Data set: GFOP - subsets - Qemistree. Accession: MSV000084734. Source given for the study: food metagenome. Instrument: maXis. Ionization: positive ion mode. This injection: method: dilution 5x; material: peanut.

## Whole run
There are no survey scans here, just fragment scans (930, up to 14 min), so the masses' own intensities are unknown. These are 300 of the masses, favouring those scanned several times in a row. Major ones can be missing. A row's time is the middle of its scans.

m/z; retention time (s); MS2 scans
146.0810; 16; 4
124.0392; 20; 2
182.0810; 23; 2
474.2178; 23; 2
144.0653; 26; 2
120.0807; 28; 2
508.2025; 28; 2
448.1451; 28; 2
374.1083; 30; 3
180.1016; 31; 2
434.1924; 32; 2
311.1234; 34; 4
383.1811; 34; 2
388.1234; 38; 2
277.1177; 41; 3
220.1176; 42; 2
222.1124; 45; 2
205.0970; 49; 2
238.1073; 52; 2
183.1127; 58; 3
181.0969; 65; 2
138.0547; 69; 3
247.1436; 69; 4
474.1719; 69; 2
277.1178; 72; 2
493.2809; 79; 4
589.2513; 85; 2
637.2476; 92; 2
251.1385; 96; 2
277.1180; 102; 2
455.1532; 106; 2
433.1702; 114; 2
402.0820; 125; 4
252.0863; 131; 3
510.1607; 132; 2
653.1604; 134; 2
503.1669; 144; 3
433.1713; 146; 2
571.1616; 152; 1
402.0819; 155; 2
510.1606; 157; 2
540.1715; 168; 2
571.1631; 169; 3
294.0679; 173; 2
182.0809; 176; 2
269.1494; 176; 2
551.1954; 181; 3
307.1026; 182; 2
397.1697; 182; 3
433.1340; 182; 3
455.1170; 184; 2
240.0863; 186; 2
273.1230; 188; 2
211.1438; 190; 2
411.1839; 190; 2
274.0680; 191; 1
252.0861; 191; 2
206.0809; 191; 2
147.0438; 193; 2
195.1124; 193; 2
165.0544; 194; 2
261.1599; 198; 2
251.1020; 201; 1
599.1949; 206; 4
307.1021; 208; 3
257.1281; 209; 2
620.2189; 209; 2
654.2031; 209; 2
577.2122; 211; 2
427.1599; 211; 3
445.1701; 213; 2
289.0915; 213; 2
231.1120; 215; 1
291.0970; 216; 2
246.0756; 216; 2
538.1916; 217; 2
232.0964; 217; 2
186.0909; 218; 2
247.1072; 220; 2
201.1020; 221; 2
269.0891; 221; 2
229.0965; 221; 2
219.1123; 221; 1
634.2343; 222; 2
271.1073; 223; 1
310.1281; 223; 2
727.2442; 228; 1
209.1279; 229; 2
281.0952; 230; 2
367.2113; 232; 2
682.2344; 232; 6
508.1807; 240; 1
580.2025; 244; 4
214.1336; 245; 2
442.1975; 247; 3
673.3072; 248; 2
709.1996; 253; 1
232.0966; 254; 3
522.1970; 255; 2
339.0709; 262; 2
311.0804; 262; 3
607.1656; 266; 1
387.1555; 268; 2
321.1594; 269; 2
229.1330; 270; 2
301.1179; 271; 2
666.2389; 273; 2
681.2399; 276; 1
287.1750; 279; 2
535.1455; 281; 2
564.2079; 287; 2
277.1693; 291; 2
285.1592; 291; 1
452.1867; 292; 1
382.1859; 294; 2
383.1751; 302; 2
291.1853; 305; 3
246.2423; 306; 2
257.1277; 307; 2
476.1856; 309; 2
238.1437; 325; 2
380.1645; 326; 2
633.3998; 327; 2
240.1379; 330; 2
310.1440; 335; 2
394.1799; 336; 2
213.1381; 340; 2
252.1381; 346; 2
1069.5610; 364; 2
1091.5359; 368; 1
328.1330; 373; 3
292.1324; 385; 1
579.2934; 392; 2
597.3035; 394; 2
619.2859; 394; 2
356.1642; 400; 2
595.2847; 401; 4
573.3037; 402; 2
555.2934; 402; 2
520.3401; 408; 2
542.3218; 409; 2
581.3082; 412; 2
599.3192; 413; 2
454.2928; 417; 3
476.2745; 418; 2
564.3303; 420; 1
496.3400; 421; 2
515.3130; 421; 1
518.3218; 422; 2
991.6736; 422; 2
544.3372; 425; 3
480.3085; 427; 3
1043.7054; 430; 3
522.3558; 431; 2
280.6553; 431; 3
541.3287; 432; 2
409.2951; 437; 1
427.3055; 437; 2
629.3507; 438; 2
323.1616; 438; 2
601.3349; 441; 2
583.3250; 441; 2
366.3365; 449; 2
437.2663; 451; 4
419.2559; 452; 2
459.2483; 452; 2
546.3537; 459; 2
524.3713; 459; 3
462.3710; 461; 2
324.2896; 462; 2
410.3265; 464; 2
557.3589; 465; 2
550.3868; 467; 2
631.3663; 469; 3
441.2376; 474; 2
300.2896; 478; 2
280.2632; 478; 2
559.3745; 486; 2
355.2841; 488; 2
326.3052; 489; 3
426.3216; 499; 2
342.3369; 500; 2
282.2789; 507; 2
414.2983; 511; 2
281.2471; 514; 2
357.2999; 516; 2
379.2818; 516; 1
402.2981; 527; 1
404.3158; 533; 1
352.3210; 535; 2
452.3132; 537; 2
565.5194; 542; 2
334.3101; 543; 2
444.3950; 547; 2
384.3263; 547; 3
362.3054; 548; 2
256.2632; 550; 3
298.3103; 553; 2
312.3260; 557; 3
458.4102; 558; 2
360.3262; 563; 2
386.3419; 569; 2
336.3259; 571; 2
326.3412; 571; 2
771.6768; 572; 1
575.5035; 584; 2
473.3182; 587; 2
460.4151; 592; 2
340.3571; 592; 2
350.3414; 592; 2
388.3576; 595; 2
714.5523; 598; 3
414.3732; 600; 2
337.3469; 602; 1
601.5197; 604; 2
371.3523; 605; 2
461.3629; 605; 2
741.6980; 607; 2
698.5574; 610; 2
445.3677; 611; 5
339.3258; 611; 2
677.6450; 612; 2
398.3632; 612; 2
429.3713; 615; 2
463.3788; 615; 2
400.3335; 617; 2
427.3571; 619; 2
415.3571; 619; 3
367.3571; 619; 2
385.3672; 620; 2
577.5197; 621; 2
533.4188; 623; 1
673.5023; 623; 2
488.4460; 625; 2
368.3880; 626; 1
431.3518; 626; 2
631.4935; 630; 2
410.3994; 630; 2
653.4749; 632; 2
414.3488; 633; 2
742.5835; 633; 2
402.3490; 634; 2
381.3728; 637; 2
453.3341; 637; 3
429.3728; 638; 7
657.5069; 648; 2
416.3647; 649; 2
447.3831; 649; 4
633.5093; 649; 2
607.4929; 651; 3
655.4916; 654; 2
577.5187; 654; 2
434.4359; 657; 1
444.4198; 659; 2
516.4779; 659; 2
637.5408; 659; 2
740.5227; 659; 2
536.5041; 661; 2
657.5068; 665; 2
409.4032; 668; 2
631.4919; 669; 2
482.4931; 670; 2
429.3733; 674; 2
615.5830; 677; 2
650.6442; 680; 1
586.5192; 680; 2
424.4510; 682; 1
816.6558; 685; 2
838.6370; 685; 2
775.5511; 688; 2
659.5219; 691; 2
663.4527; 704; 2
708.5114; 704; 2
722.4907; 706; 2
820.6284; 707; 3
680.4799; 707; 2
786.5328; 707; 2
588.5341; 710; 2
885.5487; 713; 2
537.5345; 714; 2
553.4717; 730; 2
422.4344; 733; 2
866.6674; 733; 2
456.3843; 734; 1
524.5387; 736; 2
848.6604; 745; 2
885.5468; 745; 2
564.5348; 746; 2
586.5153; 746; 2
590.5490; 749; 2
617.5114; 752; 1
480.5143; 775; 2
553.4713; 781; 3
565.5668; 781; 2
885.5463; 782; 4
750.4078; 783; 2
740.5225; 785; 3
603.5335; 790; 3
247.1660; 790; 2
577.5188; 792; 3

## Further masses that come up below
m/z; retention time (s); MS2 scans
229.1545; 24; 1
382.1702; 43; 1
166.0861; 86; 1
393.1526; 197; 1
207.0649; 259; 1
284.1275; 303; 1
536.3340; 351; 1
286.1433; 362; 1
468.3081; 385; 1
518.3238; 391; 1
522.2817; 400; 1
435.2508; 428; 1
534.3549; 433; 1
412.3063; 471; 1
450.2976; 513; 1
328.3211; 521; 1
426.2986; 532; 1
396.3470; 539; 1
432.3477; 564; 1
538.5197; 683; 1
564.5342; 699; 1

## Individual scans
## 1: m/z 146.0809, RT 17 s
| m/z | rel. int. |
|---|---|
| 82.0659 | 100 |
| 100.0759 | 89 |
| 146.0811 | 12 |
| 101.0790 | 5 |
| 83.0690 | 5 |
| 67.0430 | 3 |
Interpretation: Tentatively CN1CC(O)CC1C(=O)O (C6H11NO3, [M+H]+). Class: Carboxylic acids and derivatives.
Annotated peaks:
- 146.0811 C6H12NO3+ precursor
- 100.0759 C5H10NO+ loss of CH2O2
- 82.0659 C5H8N+ loss of CH2O2 + H2O
Ranked candidates for C6H11NO3 [M+H]+:
- CN1CC(O)CC1C(=O)O (62%)
- O=C(O)C1CCC(O)CN1 (7%)
- (4-hydroxy-1-methylpyrrolidin-2-yl) formate, CN1CC(O)CC1OC=O (4%)
- other (27%)

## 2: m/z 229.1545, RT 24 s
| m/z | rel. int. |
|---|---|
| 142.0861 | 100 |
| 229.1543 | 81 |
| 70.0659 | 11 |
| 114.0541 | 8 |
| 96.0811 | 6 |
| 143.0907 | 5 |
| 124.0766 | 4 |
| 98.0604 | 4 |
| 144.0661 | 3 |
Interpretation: Tentatively Tmap, CC(C(=O)N1CCCC1C(=O)[O-])[N+](C)(C)C (C11H21N2O3, [M]+).
Annotated peaks:
- 229.1543 C11H21N2O3+ precursor
- 142.0861 C7H12NO2+ loss of C4H9NO
- 124.0766 C7H10NO+
- 114.0541 C5H8NO2+
- 96.0811 C6H10N+
- 70.0659 C4H8N+
Ranked candidates:
- Tmap, CC(C(=O)N1CCCC1C(=O)[O-])[N+](C)(C)C as [M]+ (67%)
- C[N+](C)(C)CCC(=O)N1CCCC1C(=O)O as [M]+ (in silico) (3%)
- other (30%)

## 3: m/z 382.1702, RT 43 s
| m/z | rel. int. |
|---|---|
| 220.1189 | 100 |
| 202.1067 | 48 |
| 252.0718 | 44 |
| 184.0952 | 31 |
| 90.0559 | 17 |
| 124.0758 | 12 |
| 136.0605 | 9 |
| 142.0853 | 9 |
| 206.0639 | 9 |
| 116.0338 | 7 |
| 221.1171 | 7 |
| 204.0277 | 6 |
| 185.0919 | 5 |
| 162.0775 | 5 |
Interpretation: Tentatively CC(C)(COC1OC(CO)C(O)C(O)C1O)C(O)C(=O)NCCC(=O)O or a related isomer (C15H27NO10, [M+H]+). Class: Fatty Acyls.
Annotated peaks:
- 252.0718 C8H14NO8+
- 221.1171 C13H17O3+
- 220.1189 C9H18NO5+
- 202.1067 C9H16NO4+
- 142.0853 C7H12NO2+
- 136.0605 C4H10NO4+
- 124.0758 C7H10NO+
- 116.0338 C4H6NO3+
- 90.0559 C3H8NO2+
Ranked candidates for C15H27NO10 [M+H]+:
- CC(C)(COC1OC(CO)C(O)C(O)C1O)C(O)C(=O)NCCC(=O)O (24%)
- other (76%)

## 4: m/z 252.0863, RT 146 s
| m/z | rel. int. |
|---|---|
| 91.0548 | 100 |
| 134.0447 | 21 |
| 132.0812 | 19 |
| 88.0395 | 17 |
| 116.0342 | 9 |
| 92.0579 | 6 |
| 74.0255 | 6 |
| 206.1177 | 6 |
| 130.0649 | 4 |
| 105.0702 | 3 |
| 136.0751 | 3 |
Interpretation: Formula C12H13NO5, ion [M+H]+. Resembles Phenylacetylaspartic acid (O=C(O)CC(NC(=O)Cc1ccccc1)C(=O)O) but not peak for peak; possibly an isomer. Belongs to Organic acids and derivatives > Carboxylic acids and derivatives.
Annotated peaks:
- 136.0751 C8H10NO+
- 134.0447 C4H8NO4+
- 116.0342 C4H6NO3+
- 91.0548 C7H7+
- 88.0395 C3H6NO2+

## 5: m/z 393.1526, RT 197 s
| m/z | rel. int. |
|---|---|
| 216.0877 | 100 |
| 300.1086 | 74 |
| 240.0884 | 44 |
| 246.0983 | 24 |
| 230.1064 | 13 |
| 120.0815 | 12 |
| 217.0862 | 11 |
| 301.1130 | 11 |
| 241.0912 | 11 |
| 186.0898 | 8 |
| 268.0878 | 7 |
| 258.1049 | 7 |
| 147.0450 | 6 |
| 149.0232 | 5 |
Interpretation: Tentatively COC(=O)NC(C(=O)OC)C(O)Cc1c(C)nc2n(C)c3nc[nH]c3c(=O)n12 (C16H20N6O6, [M+H]+). Class: Carboxylic acids and derivatives.
Annotated peaks:
- 300.1086 C14H14N5O3+ loss of C2H7NO3
- 240.0884 C12H10N5O+
- 149.0232 C8H5O3+
- 147.0450 C9H7O2+
- 120.0815 C8H10N+
Ranked candidates for C16H20N6O6 [M+H]+:
- COC(=O)NC(C(=O)OC)C(O)Cc1c(C)nc2n(C)c3nc[nH]c3c(=O)n12 (64%)
- COC(=O)NC(CC(O)c1c(C)nc2n(C)c3nc[nH]c3c(=O)n12)C(=O)OC (in silico) (3%)
- other (33%)

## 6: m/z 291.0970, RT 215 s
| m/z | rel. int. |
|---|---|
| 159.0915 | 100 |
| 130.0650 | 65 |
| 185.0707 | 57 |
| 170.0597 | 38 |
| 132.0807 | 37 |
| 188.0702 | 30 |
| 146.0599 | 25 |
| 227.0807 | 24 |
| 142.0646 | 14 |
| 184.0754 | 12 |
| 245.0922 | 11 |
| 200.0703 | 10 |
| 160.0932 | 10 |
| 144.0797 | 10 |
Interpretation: Tentatively Malonyltryptophan, O=C(O)CC(=O)NC(Cc1c[nH]c2ccccc12)C(=O)O (C14H14N2O5, [M+H]+). Class: Carboxylic acids and derivatives.
Annotated peaks:
- 245.0922 C13H13N2O3+ loss of CH2O2
- 227.0807 C13H11N2O2+ loss of CH2O2 + H2O
- 200.0703 C12H10NO2+ loss of C2H5NO3
- 188.0702 C11H10NO2+
- 185.0707 C11H9N2O+
- 184.0754 C12H10NO+
- 170.0597 C11H8NO+
- 159.0915 C10H11N2+
- 146.0599 C9H8NO+
- 142.0646 C10H8N+
- 132.0807 C9H10N+
- 130.0650 C9H8N+
Ranked candidates for C14H14N2O5 [M+H]+:
- Malonyltryptophan, O=C(O)CC(=O)NC(Cc1c[nH]c2ccccc12)C(=O)O (67%)
- other (33%)

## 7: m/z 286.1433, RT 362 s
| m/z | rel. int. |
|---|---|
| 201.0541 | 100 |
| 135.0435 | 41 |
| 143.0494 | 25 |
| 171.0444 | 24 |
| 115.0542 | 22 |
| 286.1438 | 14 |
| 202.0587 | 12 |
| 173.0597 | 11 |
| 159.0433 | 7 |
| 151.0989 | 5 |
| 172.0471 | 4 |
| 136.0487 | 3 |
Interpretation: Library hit: Piperine; C17H19NO3; [M+H]+; N1(C(=O)C=CC=Cc2ccc3c(c2)OCO3)CCCCC1. Belongs to Alkaloids and derivatives.
Annotated peaks:
- 286.1438 C17H20NO3+ precursor
- 201.0541 C12H9O3+ (piece *C(=O)C=CC=Cc1ccc2c(c1)OCO2)
- 173.0597 C11H9O2+ (piece *C=CC=Cc1ccc2c(c1)OCO2)
- 171.0444 C11H7O2+
- 159.0433 C10H7O2+
- 143.0494 C10H7O+
- 135.0435 C8H7O2+
- 115.0542 C9H7+

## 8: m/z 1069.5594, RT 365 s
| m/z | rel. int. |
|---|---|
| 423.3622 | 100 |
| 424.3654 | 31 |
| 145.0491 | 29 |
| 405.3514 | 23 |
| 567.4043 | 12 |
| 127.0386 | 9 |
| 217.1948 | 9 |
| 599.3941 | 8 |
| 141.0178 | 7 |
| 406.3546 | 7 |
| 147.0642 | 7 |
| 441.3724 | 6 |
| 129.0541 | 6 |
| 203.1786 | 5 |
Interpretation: [M+H]+ of C54H84O21; probably Soyasaponin bg, CC1=C(O)C(=O)CC(OC2CC(C)(C)CC3C4=CCC5C6(C)CCC(OC7OC(C(=O)O)C(O)C(O)C7OC7OC(CO)C(O)C(O)C7OC7OC(C)C(O)C(O)C7O)C(C)(CO)C6CCC5(C)C4(C)CCC23C)O1 or a near isomer.
Annotated peaks:
- 599.3941 C36H55O7+
- 441.3724 C30H49O2+
- 423.3622 C30H47O+
- 405.3514 C30H45+
- 217.1948 C16H25+
- 203.1786 C15H23+
- 145.0491 C6H9O4+
- 141.0178 C6H5O4+
- 129.0541 C6H9O3+
- 127.0386 C6H7O3+

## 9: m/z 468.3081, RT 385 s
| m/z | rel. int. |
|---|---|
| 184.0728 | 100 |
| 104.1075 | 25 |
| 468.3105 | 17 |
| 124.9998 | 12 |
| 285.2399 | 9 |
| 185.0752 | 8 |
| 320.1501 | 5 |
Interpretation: Fragments are those of a lysophosphatidylcholine. Mass fits LPC 14:0, C22H46NO7P, as [M+H]+. The spectrum gives chain length, not branching or attachment site.
Annotated peaks:
- 468.3105 C22H47NO7P+ precursor
- 184.0728 C5H15NO4P+
- 124.9998 C2H6O4P+
- 104.1075 C5H14NO+

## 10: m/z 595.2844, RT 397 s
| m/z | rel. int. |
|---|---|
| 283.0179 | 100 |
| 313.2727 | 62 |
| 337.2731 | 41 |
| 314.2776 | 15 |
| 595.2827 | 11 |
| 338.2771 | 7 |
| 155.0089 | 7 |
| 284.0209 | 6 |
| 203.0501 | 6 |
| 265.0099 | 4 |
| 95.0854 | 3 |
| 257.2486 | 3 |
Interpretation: Likely the lipid LPI 16:0 (C25H49O12P, [M+Na]+).
Annotated peaks:
- 595.2827 C25H49NaO12P+ precursor
- 337.2731 C21H37O3+
- 313.2727 C19H37O3+
- 283.0179 C6H13NaO9P+

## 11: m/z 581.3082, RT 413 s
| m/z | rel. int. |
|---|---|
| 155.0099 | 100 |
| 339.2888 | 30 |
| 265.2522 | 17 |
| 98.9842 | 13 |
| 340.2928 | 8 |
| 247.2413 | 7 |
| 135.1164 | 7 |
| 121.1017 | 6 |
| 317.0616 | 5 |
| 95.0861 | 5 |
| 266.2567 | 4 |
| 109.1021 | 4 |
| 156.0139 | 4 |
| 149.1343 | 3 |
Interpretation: Tentatively the lipid LPI 18:1 (C27H51O12P, [M+H-H2O]+).
Annotated peaks:
- 339.2888 C21H39O3+
- 265.2522 C18H33O+
- 247.2413 C18H31+
- 155.0099 C3H8O5P+
- 135.1164 C10H15+
- 121.1017 C9H13+
- 98.9842 H4O4P+
- 95.0861 C7H11+

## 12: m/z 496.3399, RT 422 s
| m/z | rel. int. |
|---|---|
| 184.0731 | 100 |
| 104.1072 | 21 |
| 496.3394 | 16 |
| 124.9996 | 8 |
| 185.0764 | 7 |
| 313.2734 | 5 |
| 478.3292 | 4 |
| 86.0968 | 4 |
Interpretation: Fragments are those of a lysophosphatidylcholine. Mass fits LPC 16:0, C24H50NO7P, as [M+H]+.
Annotated peaks:
- 496.3394 C24H51NO7P+ precursor
- 478.3292 C24H49NO6P+ loss of H2O
- 313.2734 C19H37O3+
- 184.0731 C5H15NO4P+
- 124.9996 C2H6O4P+
- 104.1072 C5H14NO+
- 86.0968 C5H12N+

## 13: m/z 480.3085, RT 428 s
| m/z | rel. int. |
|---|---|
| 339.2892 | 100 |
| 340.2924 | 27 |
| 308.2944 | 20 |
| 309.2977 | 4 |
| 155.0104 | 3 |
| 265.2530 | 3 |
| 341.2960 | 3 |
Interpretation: Fragments are those of a lysophosphatidylethanolamine. Mass fits LPE 18:1, C23H46NO7P, as [M+H]+.
Annotated peaks:
- 339.2892 C21H39O3+
- 308.2944 C20H38NO+

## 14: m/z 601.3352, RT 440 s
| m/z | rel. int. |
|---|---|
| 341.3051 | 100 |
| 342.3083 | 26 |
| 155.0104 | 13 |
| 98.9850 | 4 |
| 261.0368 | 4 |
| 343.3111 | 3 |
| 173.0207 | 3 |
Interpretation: Likely the lipid LPI 18:0 (C27H53O12P, [M+H]+).
Annotated peaks:
- 341.3051 C21H41O3+
- 155.0104 C3H8O5P+

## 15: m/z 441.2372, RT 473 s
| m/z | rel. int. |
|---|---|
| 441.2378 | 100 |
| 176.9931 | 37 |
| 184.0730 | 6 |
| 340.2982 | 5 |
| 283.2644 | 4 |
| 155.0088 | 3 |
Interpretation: Tentatively CPA(18:1(9Z)/0:0), CCCCCCCCC=CCCCCCCCC(=O)OCC1COP(=O)(O)O1 or a related isomer (C21H39O6P, [M+Na]+). Class: Glycerophospholipids.
Annotated peaks:
- 441.2378 C21H39NaO6P+ precursor
- 283.2644 C18H35O2+
- 176.9931 C3H7NaO5P+

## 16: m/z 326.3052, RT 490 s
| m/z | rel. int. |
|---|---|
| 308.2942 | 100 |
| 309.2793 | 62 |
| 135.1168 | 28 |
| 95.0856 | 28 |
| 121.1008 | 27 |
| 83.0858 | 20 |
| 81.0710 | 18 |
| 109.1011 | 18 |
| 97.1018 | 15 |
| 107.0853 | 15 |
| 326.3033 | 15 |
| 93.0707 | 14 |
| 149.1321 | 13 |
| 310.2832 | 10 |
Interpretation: Tentatively the lipid NAE 18:1 (C20H39NO2, [M+H]+).
Annotated peaks:
- 326.3033 C20H40NO2+ precursor
- 309.2793 C20H37O2+ loss of NH3
- 308.2942 C20H38NO+ loss of H2O
- 149.1321 C11H17+
- 135.1168 C10H15+
- 121.1008 C9H13+
- 109.1011 C8H13+
- 107.0853 C8H11+
- 97.1018 C7H13+
- 95.0856 C7H11+
- 93.0707 C7H9+
- 83.0858 C6H11+

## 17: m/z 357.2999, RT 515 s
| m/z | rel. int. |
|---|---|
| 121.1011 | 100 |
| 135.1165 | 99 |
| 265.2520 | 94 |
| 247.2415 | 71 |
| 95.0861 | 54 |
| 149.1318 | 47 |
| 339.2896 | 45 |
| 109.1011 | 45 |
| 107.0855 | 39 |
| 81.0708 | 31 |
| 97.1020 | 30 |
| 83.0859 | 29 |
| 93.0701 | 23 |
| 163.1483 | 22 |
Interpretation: [M+H]+ of MG 18:1, C21H40O4; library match, given at the level the spectrum supports. Compound class: monoacylglycerol.
Annotated peaks:
- 339.2896 C21H39O3+ loss of H2O
- 265.2520 C18H33O+ loss of C3H8O3
- 247.2415 C18H31+
- 163.1483 C12H19+
- 149.1318 C11H17+
- 135.1165 C10H15+
- 121.1011 C9H13+
- 109.1011 C8H13+
- 107.0855 C8H11+
- 97.1020 C7H13+
- 95.0861 C7H11+
- 93.0701 C7H9+
- 83.0859 C6H11+
- 81.0708 C6H9+

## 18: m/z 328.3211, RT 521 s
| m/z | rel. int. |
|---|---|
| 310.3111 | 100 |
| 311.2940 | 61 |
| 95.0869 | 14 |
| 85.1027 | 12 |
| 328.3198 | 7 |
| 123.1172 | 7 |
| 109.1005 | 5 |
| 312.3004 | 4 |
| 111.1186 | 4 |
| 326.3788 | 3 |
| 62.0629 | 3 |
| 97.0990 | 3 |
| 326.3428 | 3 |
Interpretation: Tentatively NAE 18:0, CCCCCCCCCCCCCCCCCC(=O)NCCO or a related isomer (C20H41NO2, [M+H]+). Class: Organonitrogen compounds. A better scan would help confirm this.
Annotated peaks:
- 328.3198 C20H42NO2+ precursor
- 311.2940 C20H39O2+ loss of NH3
- 310.3111 C20H40NO+ loss of H2O
- 123.1172 C9H15+
- 109.1005 C8H13+

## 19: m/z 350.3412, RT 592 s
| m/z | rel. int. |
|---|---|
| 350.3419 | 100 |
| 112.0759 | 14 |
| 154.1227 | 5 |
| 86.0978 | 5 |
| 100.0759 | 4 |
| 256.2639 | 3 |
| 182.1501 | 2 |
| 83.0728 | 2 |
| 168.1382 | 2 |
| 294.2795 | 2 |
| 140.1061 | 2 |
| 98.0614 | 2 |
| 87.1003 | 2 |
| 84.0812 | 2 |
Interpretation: Tentatively the lipid FA 18:1 amide of piperidine (C23H43NO, [M+H]+).
Annotated peaks:
- 350.3419 C23H44NO+ precursor
- 294.2795 C19H36NO+ loss of C4H8
- 256.2639 C16H34NO+ loss of C7H10
- 168.1382 C10H18NO+
- 154.1227 C9H16NO+
- 140.1061 C8H14NO+
- 112.0759 C6H10NO+
- 100.0759 C5H10NO+
- 84.0812 C5H10N+

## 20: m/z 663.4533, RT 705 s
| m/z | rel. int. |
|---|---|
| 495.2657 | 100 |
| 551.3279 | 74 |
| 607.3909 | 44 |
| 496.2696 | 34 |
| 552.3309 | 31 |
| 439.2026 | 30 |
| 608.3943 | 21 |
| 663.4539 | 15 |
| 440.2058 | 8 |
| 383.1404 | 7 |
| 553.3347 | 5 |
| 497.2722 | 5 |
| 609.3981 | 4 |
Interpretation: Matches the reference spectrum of Tris(2,4-di-tert-butylphenyl)phosphate. Formula C42H63O4P, ion [M+H]+, structure CC(C)(C)c1ccc(OP(=O)(Oc2ccc(C(C)(C)C)cc2C(C)(C)C)Oc2ccc(C(C)(C)C)cc2C(C)(C)C)c(C(C)(C)C)c1. No standard was run, so an isomer is possible. (Organic acids and derivatives / Organic phosphoric acids and derivatives).
Annotated peaks:
- 663.4539 C42H64O4P+ precursor
- 607.3909 C38H56O4P+ loss of C4H8
- 551.3279 C34H48O4P+
- 495.2657 C30H40O4P+
- 439.2026 C26H32O4P+
- 383.1404 C22H24O4P+

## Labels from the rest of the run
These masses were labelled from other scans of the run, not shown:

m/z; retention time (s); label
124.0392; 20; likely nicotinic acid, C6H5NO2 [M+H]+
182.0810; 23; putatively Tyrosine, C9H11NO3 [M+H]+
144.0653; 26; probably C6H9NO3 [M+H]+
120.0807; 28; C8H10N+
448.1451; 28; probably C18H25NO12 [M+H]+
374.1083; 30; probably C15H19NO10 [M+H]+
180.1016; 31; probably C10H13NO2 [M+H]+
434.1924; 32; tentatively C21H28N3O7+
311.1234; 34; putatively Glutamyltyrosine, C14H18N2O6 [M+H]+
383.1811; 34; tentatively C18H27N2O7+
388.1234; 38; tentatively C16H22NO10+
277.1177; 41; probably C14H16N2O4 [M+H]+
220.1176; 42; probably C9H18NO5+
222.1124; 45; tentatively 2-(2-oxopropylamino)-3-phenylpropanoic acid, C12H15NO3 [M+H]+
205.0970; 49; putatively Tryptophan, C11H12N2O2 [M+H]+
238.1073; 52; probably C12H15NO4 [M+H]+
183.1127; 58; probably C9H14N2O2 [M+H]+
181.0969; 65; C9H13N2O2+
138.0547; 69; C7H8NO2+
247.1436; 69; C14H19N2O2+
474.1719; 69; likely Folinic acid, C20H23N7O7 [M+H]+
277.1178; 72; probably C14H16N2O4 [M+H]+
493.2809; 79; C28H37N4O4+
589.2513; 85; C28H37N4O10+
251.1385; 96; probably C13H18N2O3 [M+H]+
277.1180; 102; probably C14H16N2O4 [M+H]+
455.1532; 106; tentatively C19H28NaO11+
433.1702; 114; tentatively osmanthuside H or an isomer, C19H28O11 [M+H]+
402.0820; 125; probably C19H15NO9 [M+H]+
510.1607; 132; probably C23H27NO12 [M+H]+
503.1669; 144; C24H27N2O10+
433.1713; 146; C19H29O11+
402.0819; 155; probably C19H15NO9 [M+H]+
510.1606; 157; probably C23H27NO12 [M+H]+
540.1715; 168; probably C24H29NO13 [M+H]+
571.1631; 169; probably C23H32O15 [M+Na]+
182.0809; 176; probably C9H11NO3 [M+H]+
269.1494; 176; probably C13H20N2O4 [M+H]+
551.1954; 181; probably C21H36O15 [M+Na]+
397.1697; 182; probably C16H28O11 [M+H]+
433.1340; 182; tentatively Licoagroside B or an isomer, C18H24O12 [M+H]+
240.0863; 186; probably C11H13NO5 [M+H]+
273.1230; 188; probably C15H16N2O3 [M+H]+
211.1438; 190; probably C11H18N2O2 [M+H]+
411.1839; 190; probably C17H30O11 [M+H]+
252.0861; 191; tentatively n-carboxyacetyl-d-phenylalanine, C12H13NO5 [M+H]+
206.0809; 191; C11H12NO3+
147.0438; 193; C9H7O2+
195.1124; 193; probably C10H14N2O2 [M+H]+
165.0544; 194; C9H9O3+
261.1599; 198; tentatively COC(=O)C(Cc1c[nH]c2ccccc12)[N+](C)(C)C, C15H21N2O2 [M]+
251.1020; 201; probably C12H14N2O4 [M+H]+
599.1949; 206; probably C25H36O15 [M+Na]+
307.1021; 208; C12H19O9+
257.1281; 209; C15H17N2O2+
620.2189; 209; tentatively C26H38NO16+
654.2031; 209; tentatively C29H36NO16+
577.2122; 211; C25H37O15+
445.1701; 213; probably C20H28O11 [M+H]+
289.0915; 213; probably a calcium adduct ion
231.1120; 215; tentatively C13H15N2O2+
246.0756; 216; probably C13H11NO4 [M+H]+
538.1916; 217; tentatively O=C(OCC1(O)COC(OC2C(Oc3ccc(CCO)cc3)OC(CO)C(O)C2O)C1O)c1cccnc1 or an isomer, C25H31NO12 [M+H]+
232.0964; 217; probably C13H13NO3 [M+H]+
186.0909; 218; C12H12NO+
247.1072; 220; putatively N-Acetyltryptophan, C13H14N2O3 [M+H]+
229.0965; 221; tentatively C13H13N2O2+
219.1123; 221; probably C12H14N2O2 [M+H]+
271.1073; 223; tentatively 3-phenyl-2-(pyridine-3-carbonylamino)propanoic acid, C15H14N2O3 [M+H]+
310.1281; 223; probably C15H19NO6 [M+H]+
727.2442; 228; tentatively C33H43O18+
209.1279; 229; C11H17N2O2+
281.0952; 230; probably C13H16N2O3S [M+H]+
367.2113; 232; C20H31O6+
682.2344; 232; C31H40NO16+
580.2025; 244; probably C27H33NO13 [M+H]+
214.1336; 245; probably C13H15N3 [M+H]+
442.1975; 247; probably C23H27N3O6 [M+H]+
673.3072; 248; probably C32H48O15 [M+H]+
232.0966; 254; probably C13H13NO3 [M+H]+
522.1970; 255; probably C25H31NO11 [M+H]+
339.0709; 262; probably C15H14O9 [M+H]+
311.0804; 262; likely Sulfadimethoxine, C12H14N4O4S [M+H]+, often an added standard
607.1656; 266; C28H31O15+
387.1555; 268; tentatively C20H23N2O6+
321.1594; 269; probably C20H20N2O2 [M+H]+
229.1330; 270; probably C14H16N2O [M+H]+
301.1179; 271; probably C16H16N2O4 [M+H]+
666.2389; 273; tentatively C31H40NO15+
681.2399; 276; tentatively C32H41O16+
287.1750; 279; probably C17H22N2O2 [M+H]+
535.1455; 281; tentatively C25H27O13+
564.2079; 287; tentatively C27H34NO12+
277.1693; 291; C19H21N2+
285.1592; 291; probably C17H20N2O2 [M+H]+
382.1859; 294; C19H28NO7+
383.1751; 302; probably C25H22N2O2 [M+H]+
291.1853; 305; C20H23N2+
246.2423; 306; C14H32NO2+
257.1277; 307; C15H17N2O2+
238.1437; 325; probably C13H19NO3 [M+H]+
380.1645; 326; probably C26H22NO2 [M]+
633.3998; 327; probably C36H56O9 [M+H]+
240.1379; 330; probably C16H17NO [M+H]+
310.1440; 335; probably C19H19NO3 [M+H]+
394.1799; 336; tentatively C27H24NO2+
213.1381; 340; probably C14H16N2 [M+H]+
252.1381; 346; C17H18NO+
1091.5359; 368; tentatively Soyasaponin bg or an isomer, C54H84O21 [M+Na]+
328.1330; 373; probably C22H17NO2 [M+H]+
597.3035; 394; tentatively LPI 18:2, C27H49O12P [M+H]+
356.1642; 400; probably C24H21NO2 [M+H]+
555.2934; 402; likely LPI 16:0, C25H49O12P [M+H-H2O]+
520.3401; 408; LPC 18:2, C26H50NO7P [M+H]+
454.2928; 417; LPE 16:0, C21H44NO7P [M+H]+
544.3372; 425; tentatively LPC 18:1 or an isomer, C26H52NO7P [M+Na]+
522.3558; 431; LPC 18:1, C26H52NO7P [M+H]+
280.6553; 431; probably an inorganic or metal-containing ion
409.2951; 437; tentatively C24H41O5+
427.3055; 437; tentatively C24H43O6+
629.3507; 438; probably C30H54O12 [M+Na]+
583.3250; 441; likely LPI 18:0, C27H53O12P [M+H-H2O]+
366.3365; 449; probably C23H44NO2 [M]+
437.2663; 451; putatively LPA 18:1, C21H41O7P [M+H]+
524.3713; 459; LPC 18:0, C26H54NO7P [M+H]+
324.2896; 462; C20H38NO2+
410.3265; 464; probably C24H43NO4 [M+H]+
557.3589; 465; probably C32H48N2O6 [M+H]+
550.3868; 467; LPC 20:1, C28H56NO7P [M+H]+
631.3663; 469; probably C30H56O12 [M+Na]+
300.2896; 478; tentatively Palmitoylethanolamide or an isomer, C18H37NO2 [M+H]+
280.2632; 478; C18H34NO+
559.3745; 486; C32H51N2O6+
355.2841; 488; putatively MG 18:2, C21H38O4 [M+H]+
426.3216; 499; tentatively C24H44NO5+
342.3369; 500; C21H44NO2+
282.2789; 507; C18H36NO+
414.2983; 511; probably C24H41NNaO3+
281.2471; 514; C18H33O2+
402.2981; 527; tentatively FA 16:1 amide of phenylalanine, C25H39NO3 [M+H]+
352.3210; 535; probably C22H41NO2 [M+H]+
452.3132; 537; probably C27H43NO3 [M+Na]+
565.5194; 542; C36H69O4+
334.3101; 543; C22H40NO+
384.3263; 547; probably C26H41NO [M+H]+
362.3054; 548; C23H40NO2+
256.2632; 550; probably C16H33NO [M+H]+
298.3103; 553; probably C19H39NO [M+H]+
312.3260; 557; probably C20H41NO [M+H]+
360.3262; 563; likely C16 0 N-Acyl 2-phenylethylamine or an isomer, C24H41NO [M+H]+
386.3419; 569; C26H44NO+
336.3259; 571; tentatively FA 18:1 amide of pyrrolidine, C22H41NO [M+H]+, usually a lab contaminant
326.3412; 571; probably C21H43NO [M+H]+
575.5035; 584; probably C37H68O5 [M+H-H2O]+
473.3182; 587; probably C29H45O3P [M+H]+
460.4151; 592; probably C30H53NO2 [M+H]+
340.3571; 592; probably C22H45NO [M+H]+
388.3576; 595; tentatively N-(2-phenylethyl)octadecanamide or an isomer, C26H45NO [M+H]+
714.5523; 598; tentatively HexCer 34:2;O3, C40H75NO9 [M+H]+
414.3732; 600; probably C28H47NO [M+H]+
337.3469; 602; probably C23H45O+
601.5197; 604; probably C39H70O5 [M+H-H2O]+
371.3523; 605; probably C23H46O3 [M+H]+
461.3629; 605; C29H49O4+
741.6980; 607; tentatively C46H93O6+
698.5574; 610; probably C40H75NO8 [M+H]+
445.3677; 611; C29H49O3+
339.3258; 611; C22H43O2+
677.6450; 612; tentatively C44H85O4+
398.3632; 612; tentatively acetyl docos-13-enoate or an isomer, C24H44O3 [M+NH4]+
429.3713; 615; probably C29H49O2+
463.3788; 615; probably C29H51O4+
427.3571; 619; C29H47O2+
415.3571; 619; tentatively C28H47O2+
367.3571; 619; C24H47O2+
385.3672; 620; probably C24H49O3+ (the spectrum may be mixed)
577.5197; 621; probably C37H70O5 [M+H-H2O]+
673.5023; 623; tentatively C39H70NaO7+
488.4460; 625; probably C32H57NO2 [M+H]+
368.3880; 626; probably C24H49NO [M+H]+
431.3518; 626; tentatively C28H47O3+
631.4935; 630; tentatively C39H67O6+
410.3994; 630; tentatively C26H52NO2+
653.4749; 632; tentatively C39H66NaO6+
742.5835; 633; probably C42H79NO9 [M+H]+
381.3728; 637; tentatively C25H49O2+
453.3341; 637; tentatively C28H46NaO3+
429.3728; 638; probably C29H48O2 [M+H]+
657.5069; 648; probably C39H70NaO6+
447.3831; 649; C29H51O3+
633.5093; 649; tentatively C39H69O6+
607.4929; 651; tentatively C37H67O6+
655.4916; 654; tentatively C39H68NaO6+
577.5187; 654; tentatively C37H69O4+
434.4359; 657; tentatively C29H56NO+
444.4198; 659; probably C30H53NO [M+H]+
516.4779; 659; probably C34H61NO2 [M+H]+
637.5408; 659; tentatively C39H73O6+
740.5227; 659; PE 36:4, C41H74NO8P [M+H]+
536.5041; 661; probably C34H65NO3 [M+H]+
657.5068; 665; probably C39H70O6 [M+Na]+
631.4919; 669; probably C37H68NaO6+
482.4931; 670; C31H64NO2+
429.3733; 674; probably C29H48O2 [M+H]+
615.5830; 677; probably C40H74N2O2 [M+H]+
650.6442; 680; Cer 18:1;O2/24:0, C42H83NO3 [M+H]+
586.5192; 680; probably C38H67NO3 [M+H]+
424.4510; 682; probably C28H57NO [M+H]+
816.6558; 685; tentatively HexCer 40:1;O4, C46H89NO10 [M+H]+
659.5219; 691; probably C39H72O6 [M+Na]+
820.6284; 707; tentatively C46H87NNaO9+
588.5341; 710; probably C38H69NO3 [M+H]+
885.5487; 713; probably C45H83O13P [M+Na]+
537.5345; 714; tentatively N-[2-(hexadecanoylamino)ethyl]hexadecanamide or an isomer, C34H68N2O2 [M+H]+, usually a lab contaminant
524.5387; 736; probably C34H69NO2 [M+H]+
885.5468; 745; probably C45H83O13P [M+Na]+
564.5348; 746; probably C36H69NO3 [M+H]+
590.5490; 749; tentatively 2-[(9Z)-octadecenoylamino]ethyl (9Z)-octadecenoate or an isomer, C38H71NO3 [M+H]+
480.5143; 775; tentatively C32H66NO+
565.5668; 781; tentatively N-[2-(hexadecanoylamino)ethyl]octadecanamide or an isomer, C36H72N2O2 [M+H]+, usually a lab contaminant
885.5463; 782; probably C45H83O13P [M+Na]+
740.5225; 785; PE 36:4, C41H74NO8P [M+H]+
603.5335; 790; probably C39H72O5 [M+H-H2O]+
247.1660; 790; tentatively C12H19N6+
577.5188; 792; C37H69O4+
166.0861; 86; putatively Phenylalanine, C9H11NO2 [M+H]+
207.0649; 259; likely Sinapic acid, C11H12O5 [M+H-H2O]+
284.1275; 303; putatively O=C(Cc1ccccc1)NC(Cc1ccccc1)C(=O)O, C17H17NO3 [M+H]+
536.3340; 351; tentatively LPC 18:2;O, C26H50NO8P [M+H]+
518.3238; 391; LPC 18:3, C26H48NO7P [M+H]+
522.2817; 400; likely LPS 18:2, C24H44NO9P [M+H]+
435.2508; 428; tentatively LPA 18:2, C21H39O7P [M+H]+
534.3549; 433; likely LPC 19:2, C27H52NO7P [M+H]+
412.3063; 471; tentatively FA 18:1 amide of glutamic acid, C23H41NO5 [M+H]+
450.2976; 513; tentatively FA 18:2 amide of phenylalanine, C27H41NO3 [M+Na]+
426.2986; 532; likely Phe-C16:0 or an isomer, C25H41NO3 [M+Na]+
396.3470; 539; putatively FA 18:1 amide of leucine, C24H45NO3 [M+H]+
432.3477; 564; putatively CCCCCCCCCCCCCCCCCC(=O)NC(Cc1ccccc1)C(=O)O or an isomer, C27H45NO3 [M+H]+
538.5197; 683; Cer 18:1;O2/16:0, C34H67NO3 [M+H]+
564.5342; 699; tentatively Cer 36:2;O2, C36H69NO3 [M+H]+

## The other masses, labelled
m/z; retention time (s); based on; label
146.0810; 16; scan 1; tentatively CN1CC(O)CC1C(=O)O, C6H11NO3 [M+H]+
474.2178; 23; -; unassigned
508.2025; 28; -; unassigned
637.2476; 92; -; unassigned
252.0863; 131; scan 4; tentatively Phenylacetylaspartic acid or an isomer, C12H13NO5 [M+H]+
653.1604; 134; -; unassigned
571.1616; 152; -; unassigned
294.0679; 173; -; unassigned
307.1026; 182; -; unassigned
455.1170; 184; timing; probably [M+Na]+ of the molecule that gives 433.1340 (tentatively Licoagroside B or an isomer)
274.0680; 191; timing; probably [M+Na]+ of the molecule that gives 252.0861 (tentatively n-carboxyacetyl-d-phenylalanine)
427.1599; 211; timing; probably [M+H-H2O]+ of the molecule that gives 445.1701 (C20H28O11)
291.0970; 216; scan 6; tentatively Malonyltryptophan, C14H14N2O5 [M+H]+
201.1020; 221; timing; probably [M+H-H2O]+ of the molecule that gives 219.1123 (C12H14N2O2)
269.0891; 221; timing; probably [M+Na]+ of the molecule that gives 247.1072 (putatively N-Acetyltryptophan)
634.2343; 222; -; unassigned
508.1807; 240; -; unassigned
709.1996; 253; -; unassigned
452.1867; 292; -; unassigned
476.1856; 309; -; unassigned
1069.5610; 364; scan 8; likely Soyasaponin bg or an isomer, C54H84O21 [M+H]+
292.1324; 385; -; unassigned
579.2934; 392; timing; probably [M+H-H2O]+ of the molecule that gives 597.3035 (tentatively LPI 18:2)
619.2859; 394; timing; probably [M+Na]+ of the molecule that gives 597.3035 (tentatively LPI 18:2)
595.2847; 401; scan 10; likely LPI 16:0, C25H49O12P [M+Na]+
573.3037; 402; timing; probably [M+H]+ of the molecule that gives 595.2847 (likely LPI 16:0)
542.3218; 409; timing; probably [M+Na]+ of the molecule that gives 520.3401 (LPC 18:2)
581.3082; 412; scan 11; tentatively LPI 18:1, C27H51O12P [M+H-H2O]+
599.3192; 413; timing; probably [M+H]+ of the molecule that gives 581.3082 (tentatively LPI 18:1)
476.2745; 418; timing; probably [M+Na]+ of the molecule that gives 454.2928 (LPE 16:0)
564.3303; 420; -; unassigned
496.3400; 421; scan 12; LPC 16:0, C24H50NO7P [M+H]+
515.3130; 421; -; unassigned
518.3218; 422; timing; probably [M+Na]+ of the molecule that gives 496.3400 (LPC 16:0)
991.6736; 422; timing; probably [2M+H]+ of the molecule that gives 496.3400 (LPC 16:0)
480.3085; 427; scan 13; LPE 18:1, C23H46NO7P [M+H]+
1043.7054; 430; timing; probably [2M+H]+ of the molecule that gives 522.3558 (LPC 18:1)
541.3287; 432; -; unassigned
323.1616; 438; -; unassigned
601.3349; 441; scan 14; likely LPI 18:0, C27H53O12P [M+H]+
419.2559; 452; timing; probably [M+H-H2O]+ of the molecule that gives 437.2663 (putatively LPA 18:1)
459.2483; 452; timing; probably [M+Na]+ of the molecule that gives 437.2663 (putatively LPA 18:1)
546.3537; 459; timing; probably [M+Na]+ of the molecule that gives 524.3713 (LPC 18:0)
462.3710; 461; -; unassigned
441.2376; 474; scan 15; tentatively CPA(18:1(9Z)/0:0) or an isomer, C21H39O6P [M+Na]+
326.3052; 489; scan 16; tentatively NAE 18:1, C20H39NO2 [M+H]+
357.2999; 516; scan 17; putatively MG 18:1, C21H40O4 [M+H]+
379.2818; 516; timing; probably [M+Na]+ of the molecule that gives 357.2999 (putatively MG 18:1)
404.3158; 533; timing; probably [M+H]+ of the molecule that gives 426.2986 (likely Phe-C16:0 or an isomer)
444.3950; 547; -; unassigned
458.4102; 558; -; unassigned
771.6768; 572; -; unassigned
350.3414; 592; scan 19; tentatively FA 18:1 amide of piperidine, C23H43NO [M+H]+
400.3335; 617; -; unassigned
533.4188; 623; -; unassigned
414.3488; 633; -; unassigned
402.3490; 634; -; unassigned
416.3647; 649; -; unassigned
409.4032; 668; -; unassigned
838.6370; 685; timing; probably [M+Na]+ of the molecule that gives 816.6558 (tentatively HexCer 40:1;O4)
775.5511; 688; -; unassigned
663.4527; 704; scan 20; putatively Tris(2,4-di-tert-butylphenyl)phosphate, C42H63O4P [M+H]+, usually a lab contaminant
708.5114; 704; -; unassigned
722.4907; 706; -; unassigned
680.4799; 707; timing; probably [M+NH4]+ of the molecule that gives 663.4527 (putatively Tris(2,4-di-tert-butylphenyl)phosphate), usually a lab contaminant
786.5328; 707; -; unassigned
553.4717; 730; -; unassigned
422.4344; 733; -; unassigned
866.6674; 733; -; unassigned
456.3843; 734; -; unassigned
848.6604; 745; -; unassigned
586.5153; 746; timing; probably [M+Na]+ of the molecule that gives 564.5348 (C36H69NO3)
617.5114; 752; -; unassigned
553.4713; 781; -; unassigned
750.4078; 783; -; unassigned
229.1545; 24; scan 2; tentatively Tmap, C11H21N2O3 [M]+
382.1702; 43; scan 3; tentatively CC(C)(COC1OC(CO)C(O)C(O)C1O)C(O)C(=O)NCCC(=O)O or an isomer, C15H27NO10 [M+H]+
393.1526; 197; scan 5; tentatively COC(=O)NC(C(=O)OC)C(O)Cc1c(C)nc2n(C)c3nc[nH]c3c(=O)n12, C16H20N6O6 [M+H]+
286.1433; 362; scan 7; putatively Piperine, C17H19NO3 [M+H]+
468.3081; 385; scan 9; LPC 14:0, C22H46NO7P [M+H]+
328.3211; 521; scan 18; tentatively NAE 18:0 or an isomer, C20H41NO2 [M+H]+

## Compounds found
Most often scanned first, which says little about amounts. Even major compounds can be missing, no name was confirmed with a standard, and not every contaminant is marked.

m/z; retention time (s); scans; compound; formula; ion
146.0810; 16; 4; tentatively CN1CC(O)CC1C(=O)O; C6H11NO3; [M+H]+
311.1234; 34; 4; putatively Glutamyltyrosine; C14H18N2O6; [M+H]+
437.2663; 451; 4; putatively LPA 18:1; C21H41O7P; [M+H]+
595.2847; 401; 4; likely LPI 16:0; C25H49O12P; [M+Na]+
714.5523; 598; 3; tentatively HexCer 34:2;O3; C40H75NO9; [M+H]+
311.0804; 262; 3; likely Sulfadimethoxine, often an added standard; C12H14N4O4S; [M+H]+
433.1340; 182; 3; tentatively Licoagroside B or an isomer; C18H24O12; [M+H]+
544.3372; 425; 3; tentatively LPC 18:1 or an isomer; C26H52NO7P; [M+Na]+
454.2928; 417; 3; LPE 16:0; C21H44NO7P; [M+H]+
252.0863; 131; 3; tentatively Phenylacetylaspartic acid or an isomer; C12H13NO5; [M+H]+
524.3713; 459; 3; LPC 18:0; C26H54NO7P; [M+H]+
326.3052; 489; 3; tentatively NAE 18:1; C20H39NO2; [M+H]+
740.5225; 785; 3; PE 36:4; C41H74NO8P; [M+H]+
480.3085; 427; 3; LPE 18:1; C23H46NO7P; [M+H]+
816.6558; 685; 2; tentatively HexCer 40:1;O4; C46H89NO10; [M+H]+
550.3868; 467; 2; LPC 20:1; C28H56NO7P; [M+H]+
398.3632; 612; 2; tentatively acetyl docos-13-enoate or an isomer; C24H44O3; [M+NH4]+
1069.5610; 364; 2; likely Soyasaponin bg or an isomer; C54H84O21; [M+H]+
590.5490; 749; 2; tentatively 2-[(9Z)-octadecenoylamino]ethyl (9Z)-octadecenoate or an isomer; C38H71NO3; [M+H]+
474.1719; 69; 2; likely Folinic acid; C20H23N7O7; [M+H]+
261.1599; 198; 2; tentatively COC(=O)C(Cc1c[nH]c2ccccc12)[N+](C)(C)C; C15H21N2O2; [M]+
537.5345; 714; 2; tentatively N-[2-(hexadecanoylamino)ethyl]hexadecanamide or an isomer, usually a lab contaminant; C34H68N2O2; [M+H]+
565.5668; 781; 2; tentatively N-[2-(hexadecanoylamino)ethyl]octadecanamide or an isomer, usually a lab contaminant; C36H72N2O2; [M+H]+
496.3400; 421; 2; LPC 16:0; C24H50NO7P; [M+H]+
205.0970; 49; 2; putatively Tryptophan; C11H12N2O2; [M+H]+
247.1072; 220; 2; putatively N-Acetyltryptophan; C13H14N2O3; [M+H]+
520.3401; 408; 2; LPC 18:2; C26H50NO7P; [M+H]+
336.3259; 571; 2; tentatively FA 18:1 amide of pyrrolidine, usually a lab contaminant; C22H41NO; [M+H]+
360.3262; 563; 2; likely C16 0 N-Acyl 2-phenylethylamine or an isomer; C24H41NO; [M+H]+
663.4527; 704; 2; putatively Tris(2,4-di-tert-butylphenyl)phosphate, usually a lab contaminant; C42H63O4P; [M+H]+
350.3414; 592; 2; tentatively FA 18:1 amide of piperidine; C23H43NO; [M+H]+
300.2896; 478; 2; tentatively Palmitoylethanolamide or an isomer; C18H37NO2; [M+H]+
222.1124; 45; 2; tentatively 2-(2-oxopropylamino)-3-phenylpropanoic acid; C12H15NO3; [M+H]+
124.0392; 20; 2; likely nicotinic acid; C6H5NO2; [M+H]+
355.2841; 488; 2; putatively MG 18:2; C21H38O4; [M+H]+
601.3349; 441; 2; likely LPI 18:0; C27H53O12P; [M+H]+
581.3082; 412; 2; tentatively LPI 18:1; C27H51O12P; [M+H-H2O]+
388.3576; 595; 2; tentatively N-(2-phenylethyl)octadecanamide or an isomer; C26H45NO; [M+H]+
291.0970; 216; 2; tentatively Malonyltryptophan; C14H14N2O5; [M+H]+
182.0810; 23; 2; putatively Tyrosine; C9H11NO3; [M+H]+
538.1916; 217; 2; tentatively O=C(OCC1(O)COC(OC2C(Oc3ccc(CCO)cc3)OC(CO)C(O)C2O)C1O)c1cccnc1 or an isomer; C25H31NO12; [M+H]+
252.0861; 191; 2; tentatively n-carboxyacetyl-d-phenylalanine; C12H13NO5; [M+H]+
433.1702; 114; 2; tentatively osmanthuside H or an isomer; C19H28O11; [M+H]+
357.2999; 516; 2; putatively MG 18:1; C21H40O4; [M+H]+
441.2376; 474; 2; tentatively CPA(18:1(9Z)/0:0) or an isomer; C21H39O6P; [M+Na]+
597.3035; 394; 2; tentatively LPI 18:2; C27H49O12P; [M+H]+
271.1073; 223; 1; tentatively 3-phenyl-2-(pyridine-3-carbonylamino)propanoic acid; C15H14N2O3; [M+H]+
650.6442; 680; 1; Cer 18:1;O2/24:0; C42H83NO3; [M+H]+
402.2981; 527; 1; tentatively FA 16:1 amide of phenylalanine; C25H39NO3; [M+H]+
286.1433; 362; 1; putatively Piperine; C17H19NO3; [M+H]+
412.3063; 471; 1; tentatively FA 18:1 amide of glutamic acid; C23H41NO5; [M+H]+
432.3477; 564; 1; putatively CCCCCCCCCCCCCCCCCC(=O)NC(Cc1ccccc1)C(=O)O or an isomer; C27H45NO3; [M+H]+
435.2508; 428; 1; tentatively LPA 18:2; C21H39O7P; [M+H]+
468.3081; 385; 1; LPC 14:0; C22H46NO7P; [M+H]+
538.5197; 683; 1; Cer 18:1;O2/16:0; C34H67NO3; [M+H]+
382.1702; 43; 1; tentatively CC(C)(COC1OC(CO)C(O)C(O)C1O)C(O)C(=O)NCCC(=O)O or an isomer; C15H27NO10; [M+H]+
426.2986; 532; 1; likely Phe-C16:0 or an isomer; C25H41NO3; [M+Na]+
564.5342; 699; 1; tentatively Cer 36:2;O2; C36H69NO3; [M+H]+
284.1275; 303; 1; putatively O=C(Cc1ccccc1)NC(Cc1ccccc1)C(=O)O; C17H17NO3; [M+H]+
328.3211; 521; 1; tentatively NAE 18:0 or an isomer; C20H41NO2; [M+H]+
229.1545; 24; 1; tentatively Tmap; C11H21N2O3; [M]+
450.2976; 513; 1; tentatively FA 18:2 amide of phenylalanine; C27H41NO3; [M+Na]+
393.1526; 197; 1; tentatively COC(=O)NC(C(=O)OC)C(O)Cc1c(C)nc2n(C)c3nc[nH]c3c(=O)n12; C16H20N6O6; [M+H]+
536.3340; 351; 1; tentatively LPC 18:2;O; C26H50NO8P; [M+H]+
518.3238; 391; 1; LPC 18:3; C26H48NO7P; [M+H]+
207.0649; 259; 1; likely Sinapic acid; C11H12O5; [M+H-H2O]+
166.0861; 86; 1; putatively Phenylalanine; C9H11NO2; [M+H]+
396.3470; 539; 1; putatively FA 18:1 amide of leucine; C24H45NO3; [M+H]+
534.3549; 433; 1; likely LPC 19:2; C27H52NO7P; [M+H]+
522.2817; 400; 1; likely LPS 18:2; C24H44NO9P; [M+H]+